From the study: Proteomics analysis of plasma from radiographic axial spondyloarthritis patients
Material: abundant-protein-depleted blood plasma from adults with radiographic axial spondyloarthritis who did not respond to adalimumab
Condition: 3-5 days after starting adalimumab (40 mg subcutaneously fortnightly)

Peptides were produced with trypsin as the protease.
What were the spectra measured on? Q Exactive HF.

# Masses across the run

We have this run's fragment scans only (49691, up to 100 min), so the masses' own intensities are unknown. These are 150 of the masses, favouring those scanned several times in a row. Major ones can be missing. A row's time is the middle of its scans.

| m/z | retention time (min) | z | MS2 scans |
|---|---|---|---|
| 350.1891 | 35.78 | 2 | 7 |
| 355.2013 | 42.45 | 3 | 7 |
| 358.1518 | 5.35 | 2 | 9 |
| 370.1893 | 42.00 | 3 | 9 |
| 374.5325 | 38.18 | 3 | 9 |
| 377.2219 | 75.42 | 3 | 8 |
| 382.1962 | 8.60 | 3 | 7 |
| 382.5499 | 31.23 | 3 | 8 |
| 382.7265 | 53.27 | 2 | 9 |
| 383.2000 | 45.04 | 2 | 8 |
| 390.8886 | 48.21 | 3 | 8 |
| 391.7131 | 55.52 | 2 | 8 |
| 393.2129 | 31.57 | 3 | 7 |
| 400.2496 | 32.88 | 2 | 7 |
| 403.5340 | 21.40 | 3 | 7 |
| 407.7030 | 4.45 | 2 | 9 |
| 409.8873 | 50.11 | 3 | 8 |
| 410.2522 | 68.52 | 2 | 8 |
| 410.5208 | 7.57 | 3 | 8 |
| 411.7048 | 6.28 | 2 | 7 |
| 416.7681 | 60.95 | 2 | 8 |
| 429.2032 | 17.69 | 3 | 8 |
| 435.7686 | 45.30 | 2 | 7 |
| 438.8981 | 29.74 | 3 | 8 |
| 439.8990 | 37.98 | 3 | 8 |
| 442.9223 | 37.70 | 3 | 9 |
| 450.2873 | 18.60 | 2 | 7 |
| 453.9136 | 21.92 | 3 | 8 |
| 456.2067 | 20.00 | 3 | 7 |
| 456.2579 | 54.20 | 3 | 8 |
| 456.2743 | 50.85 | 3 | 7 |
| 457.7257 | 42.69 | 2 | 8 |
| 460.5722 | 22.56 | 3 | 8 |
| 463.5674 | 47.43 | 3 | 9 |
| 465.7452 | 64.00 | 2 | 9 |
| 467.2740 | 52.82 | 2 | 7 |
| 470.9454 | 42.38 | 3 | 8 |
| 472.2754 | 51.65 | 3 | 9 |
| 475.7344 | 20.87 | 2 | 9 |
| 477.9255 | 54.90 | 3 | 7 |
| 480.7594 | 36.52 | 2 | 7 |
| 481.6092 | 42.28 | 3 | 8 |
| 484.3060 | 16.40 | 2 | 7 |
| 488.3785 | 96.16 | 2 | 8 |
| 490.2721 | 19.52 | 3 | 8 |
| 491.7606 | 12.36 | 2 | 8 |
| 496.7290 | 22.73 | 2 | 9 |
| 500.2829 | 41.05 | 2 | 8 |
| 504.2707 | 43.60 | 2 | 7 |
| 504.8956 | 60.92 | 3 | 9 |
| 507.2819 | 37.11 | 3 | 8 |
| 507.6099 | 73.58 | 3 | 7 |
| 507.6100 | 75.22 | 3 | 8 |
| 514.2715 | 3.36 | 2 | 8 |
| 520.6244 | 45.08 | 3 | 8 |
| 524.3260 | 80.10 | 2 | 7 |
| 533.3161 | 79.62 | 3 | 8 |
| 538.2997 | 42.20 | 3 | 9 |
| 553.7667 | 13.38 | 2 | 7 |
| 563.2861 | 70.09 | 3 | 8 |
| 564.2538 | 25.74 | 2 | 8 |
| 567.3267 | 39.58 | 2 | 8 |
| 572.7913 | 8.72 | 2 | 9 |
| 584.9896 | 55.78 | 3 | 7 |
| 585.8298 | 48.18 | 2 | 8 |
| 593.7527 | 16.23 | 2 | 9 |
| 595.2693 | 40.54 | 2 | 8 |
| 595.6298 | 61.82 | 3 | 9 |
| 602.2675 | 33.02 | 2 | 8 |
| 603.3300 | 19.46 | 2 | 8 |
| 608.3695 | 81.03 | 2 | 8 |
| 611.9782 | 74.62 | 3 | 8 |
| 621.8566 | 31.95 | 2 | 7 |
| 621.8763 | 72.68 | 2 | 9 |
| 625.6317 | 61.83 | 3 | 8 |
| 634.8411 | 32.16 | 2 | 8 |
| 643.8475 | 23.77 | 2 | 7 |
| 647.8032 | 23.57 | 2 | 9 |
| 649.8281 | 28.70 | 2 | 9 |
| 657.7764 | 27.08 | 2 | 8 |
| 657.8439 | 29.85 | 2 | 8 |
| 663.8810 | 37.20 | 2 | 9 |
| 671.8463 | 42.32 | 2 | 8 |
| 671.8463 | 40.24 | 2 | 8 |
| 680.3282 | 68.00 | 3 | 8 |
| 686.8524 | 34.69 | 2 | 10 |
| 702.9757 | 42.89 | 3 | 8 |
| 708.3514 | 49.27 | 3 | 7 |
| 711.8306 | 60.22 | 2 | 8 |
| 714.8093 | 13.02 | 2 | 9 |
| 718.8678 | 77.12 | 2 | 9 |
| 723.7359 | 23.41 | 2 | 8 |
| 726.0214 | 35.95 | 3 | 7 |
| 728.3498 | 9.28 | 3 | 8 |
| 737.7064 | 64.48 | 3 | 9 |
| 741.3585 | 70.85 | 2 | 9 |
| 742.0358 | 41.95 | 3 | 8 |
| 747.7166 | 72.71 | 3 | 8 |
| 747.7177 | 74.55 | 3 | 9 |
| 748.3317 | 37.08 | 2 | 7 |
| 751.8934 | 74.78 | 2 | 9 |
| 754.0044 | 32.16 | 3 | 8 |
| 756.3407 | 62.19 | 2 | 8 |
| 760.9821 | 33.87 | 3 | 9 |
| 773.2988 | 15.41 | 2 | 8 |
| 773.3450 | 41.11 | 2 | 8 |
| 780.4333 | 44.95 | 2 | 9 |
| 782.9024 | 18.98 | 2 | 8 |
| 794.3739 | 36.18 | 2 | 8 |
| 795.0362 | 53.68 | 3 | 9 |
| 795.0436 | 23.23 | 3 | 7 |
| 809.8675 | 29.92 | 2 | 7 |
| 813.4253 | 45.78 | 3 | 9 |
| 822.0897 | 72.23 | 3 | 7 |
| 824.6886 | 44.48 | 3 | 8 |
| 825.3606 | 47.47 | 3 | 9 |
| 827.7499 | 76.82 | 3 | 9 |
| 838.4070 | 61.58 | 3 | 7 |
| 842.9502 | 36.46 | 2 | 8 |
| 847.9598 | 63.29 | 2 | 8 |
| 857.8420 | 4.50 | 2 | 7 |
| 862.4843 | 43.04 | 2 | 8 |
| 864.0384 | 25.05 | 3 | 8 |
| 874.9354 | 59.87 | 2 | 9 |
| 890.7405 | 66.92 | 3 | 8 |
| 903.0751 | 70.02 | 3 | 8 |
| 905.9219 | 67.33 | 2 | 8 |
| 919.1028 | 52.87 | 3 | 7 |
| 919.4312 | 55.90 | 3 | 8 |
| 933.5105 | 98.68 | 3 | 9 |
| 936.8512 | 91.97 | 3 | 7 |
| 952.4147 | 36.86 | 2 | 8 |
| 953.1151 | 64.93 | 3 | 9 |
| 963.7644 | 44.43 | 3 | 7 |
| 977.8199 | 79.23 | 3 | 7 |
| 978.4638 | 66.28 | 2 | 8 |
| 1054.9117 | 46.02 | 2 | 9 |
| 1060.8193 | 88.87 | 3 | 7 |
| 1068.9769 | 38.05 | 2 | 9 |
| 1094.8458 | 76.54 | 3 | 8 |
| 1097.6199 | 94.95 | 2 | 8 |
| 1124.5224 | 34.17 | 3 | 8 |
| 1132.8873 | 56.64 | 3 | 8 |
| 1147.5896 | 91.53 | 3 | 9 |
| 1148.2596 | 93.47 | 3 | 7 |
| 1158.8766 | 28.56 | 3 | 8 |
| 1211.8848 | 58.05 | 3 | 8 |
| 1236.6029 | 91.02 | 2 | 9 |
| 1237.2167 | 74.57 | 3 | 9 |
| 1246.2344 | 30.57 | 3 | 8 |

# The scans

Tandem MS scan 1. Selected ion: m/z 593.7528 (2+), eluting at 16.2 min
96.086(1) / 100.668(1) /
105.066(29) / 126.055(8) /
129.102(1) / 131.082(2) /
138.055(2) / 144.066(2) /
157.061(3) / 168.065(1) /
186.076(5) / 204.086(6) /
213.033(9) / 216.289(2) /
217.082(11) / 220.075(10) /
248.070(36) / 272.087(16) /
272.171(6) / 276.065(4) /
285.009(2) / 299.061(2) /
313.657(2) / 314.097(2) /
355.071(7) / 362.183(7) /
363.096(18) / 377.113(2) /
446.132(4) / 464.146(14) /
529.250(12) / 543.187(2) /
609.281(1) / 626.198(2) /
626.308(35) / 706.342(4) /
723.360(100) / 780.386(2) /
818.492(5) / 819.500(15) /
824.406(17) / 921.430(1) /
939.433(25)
Fragment matches: 272.17 is y2 +PR; 529.25 is y4 +PC[+57.0215]; 626.31 is y5 +P; 313.66 is y5^2; 723.36 is y6 +P; 362.18 is y6^2; 824.41 is y7 +T; 939.43 is y8 +D; 248.07 is b2 +SC[+57.0215]; 363.10 is b3 +D; 464.15 is b4 +T; 609.28 is y5-NH3; 921.43 is y8-H2O; 446.13 is b4-H2O; 543.19 is b5-H2O; 220.08 is a2; 217.08 is internal DT; 276.07 is internal C[+57.0215]D; 377.11 is internal C[+57.0215]DT
Candidate sequences:
- SC[+57.0215]DTPPPC[+57.0215]PR	0.99
Protein: Immunoglobulin heavy constant gamma 3 (IGHG3, P01860)

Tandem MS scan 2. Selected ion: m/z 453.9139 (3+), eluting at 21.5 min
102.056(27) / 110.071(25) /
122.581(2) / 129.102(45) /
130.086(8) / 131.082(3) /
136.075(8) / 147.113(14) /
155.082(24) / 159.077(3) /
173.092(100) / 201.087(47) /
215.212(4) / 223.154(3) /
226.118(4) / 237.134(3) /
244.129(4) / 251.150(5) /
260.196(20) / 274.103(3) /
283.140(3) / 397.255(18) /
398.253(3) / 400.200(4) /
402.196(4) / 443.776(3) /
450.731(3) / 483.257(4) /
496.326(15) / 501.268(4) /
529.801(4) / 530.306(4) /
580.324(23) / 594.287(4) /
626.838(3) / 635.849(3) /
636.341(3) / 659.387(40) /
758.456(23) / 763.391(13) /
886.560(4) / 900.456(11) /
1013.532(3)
Fragment matches: 147.11 is y1 +K; 260.20 is y2 +L; 397.26 is y3 +H; 496.33 is y4 +V; 659.39 is y5 +Y; 758.46 is y6 +V; 886.56 is y7 +K; 443.78 is y7^2; 529.80 is y9^2 +GD; 580.32 is y10^2 +T; 201.09 is b2 +AE; 129.10 is y1-H2O; 130.09 is y1-NH3; 635.85 is y11-H2O^2; 636.34 is y11-NH3^2; 173.09 is a2; 131.08 is internal TG-CO; 159.08 is internal TG; 223.15 is internal HL-CO; 237.13 is internal VH; 244.13 is internal DK; 251.15 is internal HL; 274.10 is internal TGD; 400.20 is internal YVH; 402.20 is internal TGDK; 102.06 is imm(E); 110.07 is imm(H); 136.08 is imm(Y); 530.31 is y9^2 isotope
Candidate sequences:
- AETGDKVYVHLK	0.99
Protein: Ceruloplasmin (CP, P00450)

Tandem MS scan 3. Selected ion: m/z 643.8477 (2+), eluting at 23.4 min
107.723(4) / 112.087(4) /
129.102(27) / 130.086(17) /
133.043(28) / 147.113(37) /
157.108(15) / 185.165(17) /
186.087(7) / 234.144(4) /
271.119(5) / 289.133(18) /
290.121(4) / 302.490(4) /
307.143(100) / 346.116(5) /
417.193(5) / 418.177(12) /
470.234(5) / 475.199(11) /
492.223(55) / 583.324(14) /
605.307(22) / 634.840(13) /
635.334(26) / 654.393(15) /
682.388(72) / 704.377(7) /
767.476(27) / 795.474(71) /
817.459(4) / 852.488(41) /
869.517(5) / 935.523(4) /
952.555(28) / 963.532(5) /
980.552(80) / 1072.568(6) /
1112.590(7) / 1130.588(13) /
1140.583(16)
Fragment matches: 147.11 is y1 +K; 307.14 is y2 +C[+57.0215]; 492.22 is y4 +GQ; 605.31 is y5 +I; 704.38 is y6 +V; 817.46 is y7 +I; 1130.59 is y10 +PSE; 470.23 is b4; 583.32 is b5 +I; 682.39 is b6 +V; 795.47 is b7 +I; 852.49 is b8 +G; 980.55 is b9 +Q; 1140.58 is b10 +C[+57.0215]; 129.10 is y1-H2O; 130.09 is y1-NH3; 289.13 is y2-H2O; 417.19 is y3-H2O; 418.18 is y3-NH3; 475.20 is y4-NH3; 963.53 is b9-NH3; 654.39 is a6; 767.48 is a7; 952.56 is a9; 1112.59 is a10; 634.84 is parent-H2O^2; 635.33 is parent-NH3^2; 186.09 is internal GQ; 346.12 is internal GQC[+57.0215]; 112.09 is imm(R-NH3); 133.04 is imm(C(cam))
Candidate sequences:
- RPSEIVIGQC[+57.0215]K	0.99
Protein: Histidine-rich glycoprotein (HRG, P04196)

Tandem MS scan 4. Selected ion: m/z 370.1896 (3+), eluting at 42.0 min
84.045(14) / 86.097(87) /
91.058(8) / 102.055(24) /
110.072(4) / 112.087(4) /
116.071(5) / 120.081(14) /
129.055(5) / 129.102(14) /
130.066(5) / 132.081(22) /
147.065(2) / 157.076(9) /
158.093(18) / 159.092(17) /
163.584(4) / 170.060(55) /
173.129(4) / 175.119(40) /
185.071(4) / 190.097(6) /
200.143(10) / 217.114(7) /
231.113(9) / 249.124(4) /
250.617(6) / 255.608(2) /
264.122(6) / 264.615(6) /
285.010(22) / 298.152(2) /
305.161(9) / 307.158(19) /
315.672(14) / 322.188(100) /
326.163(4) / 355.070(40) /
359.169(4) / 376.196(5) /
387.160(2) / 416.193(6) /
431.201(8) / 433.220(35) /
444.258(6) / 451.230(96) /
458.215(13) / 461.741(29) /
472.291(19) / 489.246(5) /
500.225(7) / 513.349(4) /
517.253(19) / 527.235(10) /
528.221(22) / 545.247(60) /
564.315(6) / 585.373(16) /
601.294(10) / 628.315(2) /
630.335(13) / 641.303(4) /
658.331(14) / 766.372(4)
Fragment matches: 175.12 is y1 +R; 322.19 is y2 +F; 451.23 is y3 +E; 564.32 is y4 +L; 766.37 is y6 +DS; 461.74 is y7^2 +R; 458.22 is b3 +WRD; 545.25 is b4 +S; 658.33 is b5 +L; 158.09 is y1-NH3; 305.16 is y2-NH3; 433.22 is y3-H2O; 217.11 is y3-H2O^2; 326.16 is b2-NH3; 163.58 is b2-NH3^2; 527.24 is b4-H2O; 528.22 is b4-NH3; 264.12 is b4-H2O^2; 264.62 is b4-NH3^2; 641.30 is b5-NH3; 517.25 is a4; 630.34 is a5; 359.17 is internal RDS; 84.05 is imm(E-H2O); 86.10 is imm(L/I); 102.06 is imm(E); 112.09 is imm(R-NH3); 120.08 is imm(F); 159.09 is imm(W)
Candidate sequences:
- WRDSLEFR	0.99
Protein: Alpha-1-antichymotrypsin (SERPINA3, P01011)

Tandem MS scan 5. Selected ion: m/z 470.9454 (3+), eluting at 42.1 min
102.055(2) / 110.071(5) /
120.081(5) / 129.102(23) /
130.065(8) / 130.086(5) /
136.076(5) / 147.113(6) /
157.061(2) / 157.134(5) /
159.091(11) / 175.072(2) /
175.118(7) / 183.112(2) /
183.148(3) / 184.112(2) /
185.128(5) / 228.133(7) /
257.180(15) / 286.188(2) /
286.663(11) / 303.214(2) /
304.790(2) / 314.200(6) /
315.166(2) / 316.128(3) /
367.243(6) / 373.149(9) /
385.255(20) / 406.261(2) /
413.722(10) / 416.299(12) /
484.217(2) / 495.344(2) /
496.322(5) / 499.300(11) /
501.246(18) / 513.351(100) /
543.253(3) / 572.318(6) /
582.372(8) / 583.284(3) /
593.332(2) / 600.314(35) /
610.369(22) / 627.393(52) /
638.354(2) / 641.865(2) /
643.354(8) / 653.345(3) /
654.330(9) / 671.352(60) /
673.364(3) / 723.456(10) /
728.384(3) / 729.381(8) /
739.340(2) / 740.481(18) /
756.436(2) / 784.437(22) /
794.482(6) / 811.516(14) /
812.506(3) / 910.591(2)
Fragment matches: 147.11 is y1 +K; 303.21 is y2 +R; 416.30 is y3 +L; 513.35 is y4 +P; 257.18 is y4^2; 627.39 is y5 +N; 314.20 is y5^2; 740.48 is y6 +L; 811.52 is y7 +A; 406.26 is y7^2; 910.59 is y8 +V; 641.87 is y11^2 +GEW; 315.17 is b3 +KGE; 501.25 is b4 +W; 600.31 is b5 +V; 671.35 is b6 +A; 784.44 is b7 +L; 129.10 is y1-H2O; 130.09 is y1-NH3; 286.19 is y2-NH3; 495.34 is y4-H2O; 496.32 is y4-NH3; 610.37 is y5-NH3; 723.46 is y6-NH3; 794.48 is y7-NH3; 484.22 is b4-NH3; 583.28 is b5-NH3; 653.35 is b6-H2O; 654.33 is b6-NH3; 572.32 is a5; 643.35 is a6; 756.44 is a7; 157.13 is internal AL-CO; 185.13 is internal AL; 228.13 is internal LN; 316.13 is internal EW; 367.24 is internal PLR; 373.15 is internal GEW; 102.06 is imm(E); 159.09 is imm(W)
Candidate sequences:
- KGEWVALNPLRK	0.99
Protein: Complement factor H (CFH, P08603)

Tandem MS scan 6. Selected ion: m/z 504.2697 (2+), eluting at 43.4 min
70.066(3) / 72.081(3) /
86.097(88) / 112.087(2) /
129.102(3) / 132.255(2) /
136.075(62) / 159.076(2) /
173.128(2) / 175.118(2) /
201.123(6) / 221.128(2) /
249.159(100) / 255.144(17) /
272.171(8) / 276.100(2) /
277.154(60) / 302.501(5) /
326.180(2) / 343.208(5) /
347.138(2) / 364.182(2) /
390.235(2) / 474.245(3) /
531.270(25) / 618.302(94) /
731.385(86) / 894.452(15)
Fragment matches: 175.12 is y1 +R; 272.17 is y2 +P; 343.21 is y3 +A; 474.25 is y4 +M; 531.27 is y5 +G; 618.30 is y6 +S; 731.39 is y7 +I; 894.45 is y8 +Y; 277.15 is b2 +IY; 390.24 is b3 +I; 255.14 is y2-NH3; 326.18 is y3-NH3; 249.16 is a2; 173.13 is internal IS-CO; 201.12 is internal IS; 276.10 is internal SGM; 347.14 is internal SGMA; 70.07 is imm(P); 86.10 is imm(L/I); 112.09 is imm(R-NH3); 136.08 is imm(Y)
Candidate sequences:
- IYISGMAPR	0.99
Protein: Vitronectin (VTN, P04004)

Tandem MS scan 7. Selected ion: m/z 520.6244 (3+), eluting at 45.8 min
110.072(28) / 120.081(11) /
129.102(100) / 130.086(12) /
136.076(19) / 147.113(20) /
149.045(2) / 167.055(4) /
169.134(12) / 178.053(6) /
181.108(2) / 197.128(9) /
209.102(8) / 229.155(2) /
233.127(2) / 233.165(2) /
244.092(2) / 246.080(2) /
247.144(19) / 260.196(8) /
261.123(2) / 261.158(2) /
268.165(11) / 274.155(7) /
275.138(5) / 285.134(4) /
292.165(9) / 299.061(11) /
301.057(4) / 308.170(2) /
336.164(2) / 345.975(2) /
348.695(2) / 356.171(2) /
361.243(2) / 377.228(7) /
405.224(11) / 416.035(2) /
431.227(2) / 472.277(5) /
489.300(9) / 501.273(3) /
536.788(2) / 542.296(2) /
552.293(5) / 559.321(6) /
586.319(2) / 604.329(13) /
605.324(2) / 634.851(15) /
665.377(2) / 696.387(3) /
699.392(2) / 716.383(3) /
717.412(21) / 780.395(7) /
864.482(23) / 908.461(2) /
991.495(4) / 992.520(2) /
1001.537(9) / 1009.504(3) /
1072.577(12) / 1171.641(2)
Fragment matches: 147.11 is y1 +K; 260.20 is y2 +L; 361.24 is y3 +T; 489.30 is y4 +Q; 604.33 is y5 +D; 717.41 is y6 +I; 864.48 is y7 +F; 1001.54 is y8 +H; 501.27 is y8^2; 1072.58 is y9 +A; 536.79 is y9^2; 1171.64 is y10 +V; 586.32 is y10^2; 634.85 is y11^2 +P; 716.38 is y12^2 +Y; 292.17 is b2 +KY; 559.32 is b5 +PVA; 696.39 is b6 +H; 348.70 is b6^2; 129.10 is y1-H2O; 130.09 is y1-NH3; 472.28 is y4-NH3; 274.16 is b2-H2O; 275.14 is b2-NH3; 542.30 is b5-NH3; 169.13 is internal PV-CO; 181.11 is internal AH-CO; 197.13 is internal PV; 209.10 is internal AH; 233.13 is internal YP-CO; 233.17 is internal FI-CO; 244.09 is internal DQ; 261.12 is internal YP; 261.16 is internal FI; 268.17 is internal PVA; 285.13 is internal HF; 308.17 is internal VAH; 356.17 is internal AHF; 405.22 is internal PVAH; 431.23 is internal YPVA; 552.29 is internal PVAHF; 665.38 is internal PVAHFI; 110.07 is imm(H); 120.08 is imm(F); 136.08 is imm(Y)
Candidate sequences:
- KYPVAHFIDQTLK	0.99
Protein: Plasma protease C1 inhibitor (SERPING1, P05155)

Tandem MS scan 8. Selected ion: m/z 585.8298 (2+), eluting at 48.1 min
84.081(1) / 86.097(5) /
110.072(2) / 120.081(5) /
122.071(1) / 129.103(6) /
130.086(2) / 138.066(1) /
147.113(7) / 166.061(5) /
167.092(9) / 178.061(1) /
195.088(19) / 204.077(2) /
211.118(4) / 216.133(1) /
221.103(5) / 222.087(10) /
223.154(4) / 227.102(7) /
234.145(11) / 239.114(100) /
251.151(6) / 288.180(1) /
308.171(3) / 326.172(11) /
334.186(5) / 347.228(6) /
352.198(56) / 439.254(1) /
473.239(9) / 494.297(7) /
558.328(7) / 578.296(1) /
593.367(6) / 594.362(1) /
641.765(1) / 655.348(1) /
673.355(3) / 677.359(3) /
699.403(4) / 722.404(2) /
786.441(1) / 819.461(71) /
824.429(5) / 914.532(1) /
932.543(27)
Fragment matches: 147.11 is y1 +K; 234.15 is y2 +S; 347.23 is y3 +L; 494.30 is y4 +F; 593.37 is y5 +V; 722.40 is y6 +E; 819.46 is y7 +P; 932.54 is y8 +L; 239.11 is b2 +TH; 352.20 is b3 +L; 578.30 is b5 +PE; 677.36 is b6 +V; 824.43 is b7 +F; 129.10 is y1-H2O; 130.09 is y1-NH3; 216.13 is y2-H2O; 288.18 is y5-H2O^2; 914.53 is y8-H2O; 221.10 is b2-H2O; 334.19 is b3-H2O; 211.12 is a2; 223.15 is internal HL-CO; 227.10 is internal PE; 251.15 is internal HL; 326.17 is internal PEV; 439.25 is internal LPEV; 473.24 is internal PEVF; 673.36 is internal PEVFLS; 84.08 is imm(K-NH3); 86.10 is imm(L/I); 110.07 is imm(H); 120.08 is imm(F)
Candidate sequences:
- THLPEVFLSK	0.99
Protein: Vitamin D-binding protein (GC, P02774)

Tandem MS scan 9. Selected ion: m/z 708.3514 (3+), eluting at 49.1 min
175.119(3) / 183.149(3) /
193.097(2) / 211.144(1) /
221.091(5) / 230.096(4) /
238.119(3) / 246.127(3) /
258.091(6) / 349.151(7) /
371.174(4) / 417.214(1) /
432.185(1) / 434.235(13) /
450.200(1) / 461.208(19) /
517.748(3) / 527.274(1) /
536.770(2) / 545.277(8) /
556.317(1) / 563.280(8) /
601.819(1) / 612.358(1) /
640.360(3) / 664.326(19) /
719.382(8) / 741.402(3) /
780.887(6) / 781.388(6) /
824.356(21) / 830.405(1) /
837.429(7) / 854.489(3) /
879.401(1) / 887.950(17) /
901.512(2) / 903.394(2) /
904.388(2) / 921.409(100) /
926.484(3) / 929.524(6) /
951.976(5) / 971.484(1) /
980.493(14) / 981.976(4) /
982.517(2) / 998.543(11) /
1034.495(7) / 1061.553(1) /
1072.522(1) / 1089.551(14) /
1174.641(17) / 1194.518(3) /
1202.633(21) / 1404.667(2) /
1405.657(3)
Fragment matches: 175.12 is y1 +R; 434.24 is y4 +GTT; 664.33 is y6 +TE; 824.36 is y7 +C[+57.0215]; 921.41 is y8 +P; 461.21 is y8^2; 1034.50 is y9 +L; 517.75 is y9^2; 1194.52 is y10 +C[+57.0215]; 1404.67 is y12 +PI; 837.43 is y14^2 +IR; 887.95 is y15^2 +T; 951.98 is y16^2 +Q; 980.49 is y17^2 +G; 221.09 is b2 +YG; 349.15 is b3 +Q; 450.20 is b4 +T; 563.28 is b5 +I; 719.38 is b6 +R; 929.52 is b8 +PI; 1089.55 is b9 +C[+57.0215]; 545.28 is b9^2; 1202.63 is b10 +L; 601.82 is b10^2; 780.89 is b13^2 +PC[+57.0215]T; 417.21 is y4-NH3; 903.39 is y8-H2O; 904.39 is y8-NH3; 971.48 is y17-H2O^2; 432.19 is b4-H2O; 1072.52 is b9-NH3; 536.77 is b9-NH3^2; 193.10 is a2; 1061.55 is a9; 1174.64 is a10; 183.15 is internal PI-CO; 211.14 is internal PI; 230.10 is internal PC[+57.0215]-CO; 258.09 is internal PC[+57.0215]; 371.17 is internal PIC[+57.0215]; 527.27 is internal RPIC[+57.0215]; 781.39 is b13^2 isotope
Candidate sequences:
- YGQTIRPIC[+57.0215]LPC[+57.0215]TEGTTR	0.99
Protein: Complement factor B (CFB, P00751)

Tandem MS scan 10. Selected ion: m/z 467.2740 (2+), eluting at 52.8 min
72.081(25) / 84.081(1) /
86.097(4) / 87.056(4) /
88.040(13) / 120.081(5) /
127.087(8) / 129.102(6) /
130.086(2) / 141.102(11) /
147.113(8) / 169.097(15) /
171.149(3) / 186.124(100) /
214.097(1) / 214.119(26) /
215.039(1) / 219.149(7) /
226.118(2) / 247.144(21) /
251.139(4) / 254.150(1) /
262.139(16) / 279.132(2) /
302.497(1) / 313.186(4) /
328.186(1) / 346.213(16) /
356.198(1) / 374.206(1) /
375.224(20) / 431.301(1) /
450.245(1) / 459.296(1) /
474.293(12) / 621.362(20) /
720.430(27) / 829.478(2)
Fragment matches: 147.11 is y1 +K; 262.14 is y2 +D; 375.22 is y3 +I; 474.29 is y4 +V; 621.36 is y5 +F; 720.43 is y6 +V; 214.12 is b2 +NV; 313.19 is b3 +V; 129.10 is y1-H2O; 130.09 is y1-NH3; 87.06 is a1; 186.12 is a2; 219.15 is internal VF-CO; 247.14 is internal VF; 328.19 is internal VID; 346.21 is internal VVF; 459.30 is internal VFVI; 72.08 is imm(V); 84.08 is imm(K-NH3); 86.10 is imm(L/I); 88.04 is imm(D); 120.08 is imm(F)
Candidate sequences:
- NVVFVIDK	0.99
Protein: Inter-alpha-trypsin inhibitor heavy chain H4 (ITIH4, Q14624)

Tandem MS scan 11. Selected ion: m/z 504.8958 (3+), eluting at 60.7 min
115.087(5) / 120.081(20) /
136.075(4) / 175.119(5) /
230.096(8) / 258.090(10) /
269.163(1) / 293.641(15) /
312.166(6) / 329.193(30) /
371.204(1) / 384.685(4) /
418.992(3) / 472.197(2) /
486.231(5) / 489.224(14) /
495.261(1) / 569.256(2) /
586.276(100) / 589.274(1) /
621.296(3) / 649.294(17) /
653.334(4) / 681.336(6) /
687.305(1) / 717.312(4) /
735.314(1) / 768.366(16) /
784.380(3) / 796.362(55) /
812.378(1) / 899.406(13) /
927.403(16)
Fragment matches: 175.12 is y1 +R; 329.19 is y3 +PG; 489.22 is y4 +C[+57.0215]; 586.28 is y5 +P; 293.64 is y5^2; 717.31 is y6 +M; 371.20 is b3 +DVR; 486.23 is b4 +D; 649.29 is b5 +Y; 796.36 is b6 +F; 927.40 is b7 +M; 312.17 is y3-NH3; 472.20 is y4-NH3; 621.30 is a5; 768.37 is a6; 899.41 is a7; 230.10 is internal PC[+57.0215]-CO; 258.09 is internal PC[+57.0215]; 120.08 is imm(F); 136.08 is imm(Y)
Candidate sequences:
- DVRDYFMPC[+57.0215]PGR	0.99
Protein: Hemopexin (HPX, P02790)

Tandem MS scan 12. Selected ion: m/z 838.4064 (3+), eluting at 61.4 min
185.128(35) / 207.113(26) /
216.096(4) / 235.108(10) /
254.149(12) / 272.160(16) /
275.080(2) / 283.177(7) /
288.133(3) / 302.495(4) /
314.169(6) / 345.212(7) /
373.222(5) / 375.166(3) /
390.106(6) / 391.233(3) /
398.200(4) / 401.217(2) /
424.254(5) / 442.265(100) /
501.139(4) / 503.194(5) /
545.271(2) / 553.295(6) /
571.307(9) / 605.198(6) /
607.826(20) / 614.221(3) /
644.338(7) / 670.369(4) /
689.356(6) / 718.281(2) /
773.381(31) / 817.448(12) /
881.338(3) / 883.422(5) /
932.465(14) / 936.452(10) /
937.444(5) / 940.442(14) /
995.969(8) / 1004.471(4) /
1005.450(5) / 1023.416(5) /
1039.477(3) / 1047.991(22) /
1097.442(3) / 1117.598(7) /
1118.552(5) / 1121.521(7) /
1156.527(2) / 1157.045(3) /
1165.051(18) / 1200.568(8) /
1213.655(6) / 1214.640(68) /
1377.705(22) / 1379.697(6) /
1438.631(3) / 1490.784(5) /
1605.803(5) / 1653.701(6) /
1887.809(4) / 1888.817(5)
Fragment matches: 345.21 is y3 +PTK; 442.27 is y4 +P; 571.31 is y5 +Q[+0.9840]; 670.37 is y6 +V; 817.45 is y7 +F; 932.47 is y8 +D; 1117.60 is y10 +GK; 1214.64 is y11 +P; 607.83 is y11^2; 1377.71 is y12 +Y; 689.36 is y12^2; 1490.78 is y13 +I; 1605.80 is y14 +D; 883.42 is y15^2 +C[+57.0215]; 940.44 is y16^2 +N; 1004.47 is y17^2 +Q; 1047.99 is y18^2 +S; 1121.52 is y19^2 +F; 1165.05 is y20^2 +S; 1200.57 is y21^2 +A; 185.13 is b2 +IA; 272.16 is b3 +S; 1023.42 is b9; 424.25 is y4-H2O; 553.30 is y5-H2O; 995.97 is y17-NH3^2; 1039.48 is y18-NH3^2; 1156.53 is y20-NH3^2; 254.15 is b3-H2O; 401.22 is b4-H2O; 207.11 is internal SF-CO; 216.10 is internal SQ; 235.11 is internal SF; 275.08 is internal NC[+57.0215]; 283.18 is internal PGK; 390.11 is internal NC[+57.0215]D; 398.20 is internal PGKD; 503.19 is internal NC[+57.0215]DI; 545.27 is internal PGKDF; 644.34 is internal PGKDFV
Candidate sequences:
- IASFSQNC[+57.0215]DIYPGKDFVQ[+0.9840]PPTK	0.99
Protein: Kininogen-1 (KNG1, P01042)

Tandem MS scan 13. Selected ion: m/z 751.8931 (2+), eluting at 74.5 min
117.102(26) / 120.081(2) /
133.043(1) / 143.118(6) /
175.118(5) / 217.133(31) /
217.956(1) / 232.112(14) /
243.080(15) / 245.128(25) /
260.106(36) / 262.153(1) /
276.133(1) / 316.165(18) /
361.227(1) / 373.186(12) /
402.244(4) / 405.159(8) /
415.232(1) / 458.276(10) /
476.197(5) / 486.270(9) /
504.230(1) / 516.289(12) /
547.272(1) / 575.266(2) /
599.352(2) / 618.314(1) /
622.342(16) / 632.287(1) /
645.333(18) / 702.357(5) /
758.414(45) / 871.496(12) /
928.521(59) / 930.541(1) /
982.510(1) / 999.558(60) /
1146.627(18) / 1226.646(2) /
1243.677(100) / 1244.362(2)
Fragment matches: 175.12 is y1 +R; 402.24 is y4 +GAV; 516.29 is y5 +N; 645.33 is y6 +E; 758.41 is y7 +L; 871.50 is y8 +I; 928.52 is y9 +G; 999.56 is y10 +A; 1146.63 is y11 +F; 1243.68 is y12 +P; 622.34 is y12^2; 702.36 is y13^2 +C[+57.0215]; 260.11 is b2 +VC[+57.0215]; 504.23 is b4 +PF; 575.27 is b5 +A; 632.29 is b6 +G; 1226.65 is y12-NH3; 232.11 is a2; 547.27 is a5; 217.13 is internal PF-CO; 245.13 is internal PF; 276.13 is internal FAG; 316.17 is internal PFA; 373.19 is internal PFAG; 405.16 is internal C[+57.0215]PF; 476.20 is internal C[+57.0215]PFA; 486.27 is internal PFAGI; 599.35 is internal PFAGIL; 120.08 is imm(F); 133.04 is imm(C(cam))
Candidate sequences:
- VC[+57.0215]PFAGILENGAVR	0.99
Protein: Beta-2-glycoprotein 1 (APOH, P02749)

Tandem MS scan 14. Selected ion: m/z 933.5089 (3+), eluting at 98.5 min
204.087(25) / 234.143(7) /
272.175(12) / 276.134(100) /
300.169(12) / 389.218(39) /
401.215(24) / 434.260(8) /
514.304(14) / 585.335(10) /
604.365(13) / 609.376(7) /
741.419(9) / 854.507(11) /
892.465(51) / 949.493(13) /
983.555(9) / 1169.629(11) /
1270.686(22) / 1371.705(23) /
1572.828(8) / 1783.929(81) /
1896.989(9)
Fragment matches: 234.14 is y2 +SK; 434.26 is y4 +SL; 604.37 is y6 +GL; 741.42 is y7 +H; 854.51 is y8 +I; 983.56 is y9 +E; 1169.63 is y10 +W; 1270.69 is y11 +T; 1371.71 is y12 +T; 1783.93 is y16; 892.47 is y16^2; 1896.99 is y17 +L; 276.13 is b2 +FQ; 389.22 is b3 +I; 585.34 is b5-H2O; 272.18 is internal LW-CO; 300.17 is internal LW; 401.22 is internal TLW; 514.30 is internal LTLW
Candidate sequences:
- FQILTLWLPDSLTTWEIHGLSLSK	0.99
Protein: Complement C4-A (C4A, P0C0L4) (or a close relative)

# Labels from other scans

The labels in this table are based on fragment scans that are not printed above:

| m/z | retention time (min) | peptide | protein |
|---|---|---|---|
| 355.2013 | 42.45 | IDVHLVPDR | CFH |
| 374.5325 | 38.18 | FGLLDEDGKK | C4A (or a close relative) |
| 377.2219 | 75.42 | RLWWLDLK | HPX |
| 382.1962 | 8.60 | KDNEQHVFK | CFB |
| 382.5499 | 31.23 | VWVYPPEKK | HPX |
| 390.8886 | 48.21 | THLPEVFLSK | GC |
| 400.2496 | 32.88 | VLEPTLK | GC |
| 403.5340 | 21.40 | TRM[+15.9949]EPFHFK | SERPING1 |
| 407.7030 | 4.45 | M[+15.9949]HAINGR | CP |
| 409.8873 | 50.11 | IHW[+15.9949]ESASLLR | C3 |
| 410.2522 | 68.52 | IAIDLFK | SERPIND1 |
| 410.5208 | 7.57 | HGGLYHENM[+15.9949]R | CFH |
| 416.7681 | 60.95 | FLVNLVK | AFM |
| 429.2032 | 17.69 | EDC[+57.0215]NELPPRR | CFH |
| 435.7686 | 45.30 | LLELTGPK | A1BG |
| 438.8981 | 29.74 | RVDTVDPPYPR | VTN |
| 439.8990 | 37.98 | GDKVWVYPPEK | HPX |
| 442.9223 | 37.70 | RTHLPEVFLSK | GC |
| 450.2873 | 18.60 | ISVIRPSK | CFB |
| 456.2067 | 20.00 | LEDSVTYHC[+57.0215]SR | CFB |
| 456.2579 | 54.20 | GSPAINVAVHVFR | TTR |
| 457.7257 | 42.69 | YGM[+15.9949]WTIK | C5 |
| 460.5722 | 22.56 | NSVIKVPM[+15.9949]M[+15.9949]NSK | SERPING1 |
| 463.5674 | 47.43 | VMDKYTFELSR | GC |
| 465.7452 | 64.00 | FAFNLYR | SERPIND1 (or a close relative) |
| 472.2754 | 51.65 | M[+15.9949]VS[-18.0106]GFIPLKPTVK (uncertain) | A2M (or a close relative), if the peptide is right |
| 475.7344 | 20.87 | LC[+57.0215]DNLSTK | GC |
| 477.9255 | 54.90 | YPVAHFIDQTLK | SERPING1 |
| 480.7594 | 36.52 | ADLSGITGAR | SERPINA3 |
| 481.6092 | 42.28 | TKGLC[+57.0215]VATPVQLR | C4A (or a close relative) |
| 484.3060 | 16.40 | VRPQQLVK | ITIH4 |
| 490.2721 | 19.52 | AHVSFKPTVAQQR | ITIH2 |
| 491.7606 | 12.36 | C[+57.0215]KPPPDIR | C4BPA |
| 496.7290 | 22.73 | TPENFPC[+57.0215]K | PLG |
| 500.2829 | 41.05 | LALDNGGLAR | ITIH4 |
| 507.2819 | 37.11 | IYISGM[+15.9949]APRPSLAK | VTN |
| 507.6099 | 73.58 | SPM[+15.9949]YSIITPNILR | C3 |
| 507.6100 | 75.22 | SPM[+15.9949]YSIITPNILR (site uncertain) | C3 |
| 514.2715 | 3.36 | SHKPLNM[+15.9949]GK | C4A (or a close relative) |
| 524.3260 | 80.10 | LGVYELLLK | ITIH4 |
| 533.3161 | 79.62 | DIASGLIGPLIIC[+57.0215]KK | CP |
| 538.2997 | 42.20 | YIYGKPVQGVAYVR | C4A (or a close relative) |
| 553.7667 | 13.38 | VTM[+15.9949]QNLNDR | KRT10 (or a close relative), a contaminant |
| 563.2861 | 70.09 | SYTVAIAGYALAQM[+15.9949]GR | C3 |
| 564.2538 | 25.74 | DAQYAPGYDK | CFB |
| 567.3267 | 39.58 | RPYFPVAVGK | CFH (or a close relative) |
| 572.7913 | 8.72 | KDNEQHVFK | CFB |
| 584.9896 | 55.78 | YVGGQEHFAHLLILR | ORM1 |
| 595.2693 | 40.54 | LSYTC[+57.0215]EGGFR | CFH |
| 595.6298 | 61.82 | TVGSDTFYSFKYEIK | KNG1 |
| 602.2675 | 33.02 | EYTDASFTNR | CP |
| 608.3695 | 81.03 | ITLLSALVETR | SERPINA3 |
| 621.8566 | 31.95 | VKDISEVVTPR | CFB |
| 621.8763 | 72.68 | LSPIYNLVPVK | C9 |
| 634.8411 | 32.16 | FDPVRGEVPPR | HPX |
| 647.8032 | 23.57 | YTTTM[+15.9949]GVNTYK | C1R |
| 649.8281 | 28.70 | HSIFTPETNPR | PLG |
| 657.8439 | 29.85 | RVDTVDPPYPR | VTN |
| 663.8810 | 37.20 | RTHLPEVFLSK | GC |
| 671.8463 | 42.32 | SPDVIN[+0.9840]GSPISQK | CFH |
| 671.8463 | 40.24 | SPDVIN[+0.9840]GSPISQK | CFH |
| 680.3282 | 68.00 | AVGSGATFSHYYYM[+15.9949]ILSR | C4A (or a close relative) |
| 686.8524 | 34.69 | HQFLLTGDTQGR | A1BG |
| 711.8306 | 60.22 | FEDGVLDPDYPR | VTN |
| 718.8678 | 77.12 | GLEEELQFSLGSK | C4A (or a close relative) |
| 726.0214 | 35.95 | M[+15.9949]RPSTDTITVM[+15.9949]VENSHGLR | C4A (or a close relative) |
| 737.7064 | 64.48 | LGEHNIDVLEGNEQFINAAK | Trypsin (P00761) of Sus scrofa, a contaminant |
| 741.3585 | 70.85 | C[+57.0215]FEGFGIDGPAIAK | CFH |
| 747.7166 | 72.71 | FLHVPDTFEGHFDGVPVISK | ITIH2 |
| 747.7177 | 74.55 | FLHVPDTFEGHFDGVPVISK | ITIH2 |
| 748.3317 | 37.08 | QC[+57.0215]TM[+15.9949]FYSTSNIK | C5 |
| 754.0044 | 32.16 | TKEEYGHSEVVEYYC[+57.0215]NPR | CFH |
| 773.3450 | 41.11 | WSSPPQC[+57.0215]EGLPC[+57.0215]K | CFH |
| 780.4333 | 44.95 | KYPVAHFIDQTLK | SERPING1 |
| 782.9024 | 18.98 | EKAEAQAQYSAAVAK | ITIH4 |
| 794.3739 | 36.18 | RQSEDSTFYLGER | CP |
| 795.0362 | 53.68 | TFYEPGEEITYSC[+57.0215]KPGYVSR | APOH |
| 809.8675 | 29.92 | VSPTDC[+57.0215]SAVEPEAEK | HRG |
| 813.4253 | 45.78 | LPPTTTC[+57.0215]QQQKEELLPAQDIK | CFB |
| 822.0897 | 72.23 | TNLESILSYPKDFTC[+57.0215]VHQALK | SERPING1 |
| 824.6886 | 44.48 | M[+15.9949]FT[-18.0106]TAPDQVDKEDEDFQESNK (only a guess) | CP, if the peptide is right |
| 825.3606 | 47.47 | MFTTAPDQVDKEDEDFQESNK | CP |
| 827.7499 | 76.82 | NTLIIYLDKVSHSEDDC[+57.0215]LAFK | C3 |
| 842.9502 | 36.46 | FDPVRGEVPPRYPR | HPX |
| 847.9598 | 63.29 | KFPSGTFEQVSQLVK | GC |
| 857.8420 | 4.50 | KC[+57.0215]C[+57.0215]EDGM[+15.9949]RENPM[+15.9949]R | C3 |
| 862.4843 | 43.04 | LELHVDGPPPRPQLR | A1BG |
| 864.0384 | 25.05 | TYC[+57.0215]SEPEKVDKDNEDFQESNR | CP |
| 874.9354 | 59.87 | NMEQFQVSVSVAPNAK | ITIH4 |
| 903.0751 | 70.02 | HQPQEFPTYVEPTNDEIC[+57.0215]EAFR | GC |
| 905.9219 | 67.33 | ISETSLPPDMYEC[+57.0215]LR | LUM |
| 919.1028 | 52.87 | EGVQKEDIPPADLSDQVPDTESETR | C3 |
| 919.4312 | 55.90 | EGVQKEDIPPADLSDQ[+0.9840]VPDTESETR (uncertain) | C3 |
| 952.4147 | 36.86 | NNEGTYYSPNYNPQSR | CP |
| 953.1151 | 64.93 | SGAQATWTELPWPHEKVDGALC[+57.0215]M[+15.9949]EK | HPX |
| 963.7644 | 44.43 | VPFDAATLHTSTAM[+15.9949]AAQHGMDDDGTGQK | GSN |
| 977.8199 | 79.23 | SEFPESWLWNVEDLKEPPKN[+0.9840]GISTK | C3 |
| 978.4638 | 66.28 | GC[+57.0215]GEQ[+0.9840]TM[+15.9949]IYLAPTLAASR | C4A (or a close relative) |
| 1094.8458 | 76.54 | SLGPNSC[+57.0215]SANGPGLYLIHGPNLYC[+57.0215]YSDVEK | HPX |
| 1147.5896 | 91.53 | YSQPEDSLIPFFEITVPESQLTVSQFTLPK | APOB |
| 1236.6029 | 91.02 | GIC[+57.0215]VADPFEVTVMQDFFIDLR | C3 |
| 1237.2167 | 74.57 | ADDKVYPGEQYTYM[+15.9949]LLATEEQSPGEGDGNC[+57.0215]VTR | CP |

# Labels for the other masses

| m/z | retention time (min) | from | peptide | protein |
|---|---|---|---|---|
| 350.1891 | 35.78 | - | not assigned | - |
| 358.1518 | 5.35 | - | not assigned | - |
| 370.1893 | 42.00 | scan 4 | WRDSLEFR | SERPINA3 |
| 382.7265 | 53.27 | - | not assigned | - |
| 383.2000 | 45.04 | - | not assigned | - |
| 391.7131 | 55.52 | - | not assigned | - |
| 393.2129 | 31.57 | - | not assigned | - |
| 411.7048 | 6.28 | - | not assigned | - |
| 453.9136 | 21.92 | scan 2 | AETGDKVYVHLK | CP |
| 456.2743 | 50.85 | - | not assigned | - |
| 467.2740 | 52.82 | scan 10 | NVVFVIDK | ITIH4 |
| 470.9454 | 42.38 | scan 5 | KGEWVALNPLRK | CFH |
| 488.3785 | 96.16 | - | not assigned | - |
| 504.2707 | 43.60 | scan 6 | IYISGMAPR | VTN |
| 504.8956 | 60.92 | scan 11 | DVRDYFMPC[+57.0215]PGR | HPX |
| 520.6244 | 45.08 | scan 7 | KYPVAHFIDQTLK | SERPING1 |
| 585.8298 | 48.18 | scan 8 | THLPEVFLSK | GC |
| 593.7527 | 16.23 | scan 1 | SC[+57.0215]DTPPPC[+57.0215]PR | IGHG3 |
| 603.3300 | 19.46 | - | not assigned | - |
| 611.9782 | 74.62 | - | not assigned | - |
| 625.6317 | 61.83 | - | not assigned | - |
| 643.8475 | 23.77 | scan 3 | RPSEIVIGQC[+57.0215]K | HRG |
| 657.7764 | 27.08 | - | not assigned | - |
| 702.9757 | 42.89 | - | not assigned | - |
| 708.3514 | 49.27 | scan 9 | YGQTIRPIC[+57.0215]LPC[+57.0215]TEGTTR | CFB |
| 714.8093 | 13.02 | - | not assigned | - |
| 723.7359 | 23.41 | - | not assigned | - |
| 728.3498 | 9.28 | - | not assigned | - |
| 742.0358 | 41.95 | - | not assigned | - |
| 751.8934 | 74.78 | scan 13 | VC[+57.0215]PFAGILENGAVR | APOH |
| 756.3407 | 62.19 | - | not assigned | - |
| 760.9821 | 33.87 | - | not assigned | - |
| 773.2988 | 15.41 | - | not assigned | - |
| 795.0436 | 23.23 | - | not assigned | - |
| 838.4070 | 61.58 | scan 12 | IASFSQNC[+57.0215]DIYPGKDFVQ[+0.9840]PPTK | KNG1 |
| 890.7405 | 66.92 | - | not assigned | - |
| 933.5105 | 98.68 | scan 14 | FQILTLWLPDSLTTWEIHGLSLSK | C4A (or a close relative) |
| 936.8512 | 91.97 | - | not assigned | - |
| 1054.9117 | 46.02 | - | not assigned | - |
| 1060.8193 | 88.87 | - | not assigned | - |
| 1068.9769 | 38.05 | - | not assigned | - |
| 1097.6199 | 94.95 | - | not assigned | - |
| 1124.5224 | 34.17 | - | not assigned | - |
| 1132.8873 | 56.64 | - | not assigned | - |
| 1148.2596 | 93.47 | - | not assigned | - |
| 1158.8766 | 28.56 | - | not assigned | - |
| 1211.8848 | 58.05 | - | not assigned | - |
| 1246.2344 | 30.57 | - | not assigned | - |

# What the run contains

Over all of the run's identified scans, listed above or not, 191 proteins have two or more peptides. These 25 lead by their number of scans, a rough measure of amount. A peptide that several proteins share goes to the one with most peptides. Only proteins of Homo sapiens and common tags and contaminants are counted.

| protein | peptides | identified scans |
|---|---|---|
| Complement C3 (C3, P01024) | 232 | 1280 |
| Complement factor H (CFH, P08603) | 118 | 1202 |
| Apolipoprotein B-100 (APOB, P04114) | 315 | 1074 |
| Hemopexin (HPX, P02790) | 60 | 812 |
| Alpha-2-macroglobulin (A2M, P01023) | 144 | 754 |
| Complement C4-A (C4A, P0C0L4) | 121 | 753 |
| Ceruloplasmin (CP, P00450) | 99 | 714 |
| Vitamin D-binding protein (GC, P02774) | 58 | 528 |
| Plasminogen (PLG, P00747) | 78 | 475 |
| Complement factor B (CFB, P00751) | 70 | 450 |
| Inter-alpha-trypsin inhibitor heavy chain H2 (ITIH2, P19823) | 50 | 428 |
| Inter-alpha-trypsin inhibitor heavy chain H4 (ITIH4, Q14624) | 61 | 425 |
| Inter-alpha-trypsin inhibitor heavy chain H1 (ITIH1, P19827) | 49 | 351 |
| Plasma protease C1 inhibitor (SERPING1, P05155) | 34 | 346 |
| Complement C5 (C5, P01031) | 89 | 315 |
| Alpha-1-antichymotrypsin (SERPINA3, P01011) | 38 | 283 |
| Apolipoprotein A-I (APOA1, P02647) | 42 | 238 |
| Antithrombin-III (SERPINC1, P01008) | 41 | 237 |
| Fibronectin (FN1, P02751) | 91 | 236 |
| Beta-2-glycoprotein 1 (APOH, P02749) | 29 | 218 |
| Kininogen-1 (KNG1, P01042) | 40 | 212 |
| Vitronectin (VTN, P04004) | 27 | 212 |
| Prothrombin (F2, P00734) | 39 | 209 |
| Afamin (AFM, P43652) | 50 | 193 |
| Gelsolin (GSN, P06396) | 42 | 167 |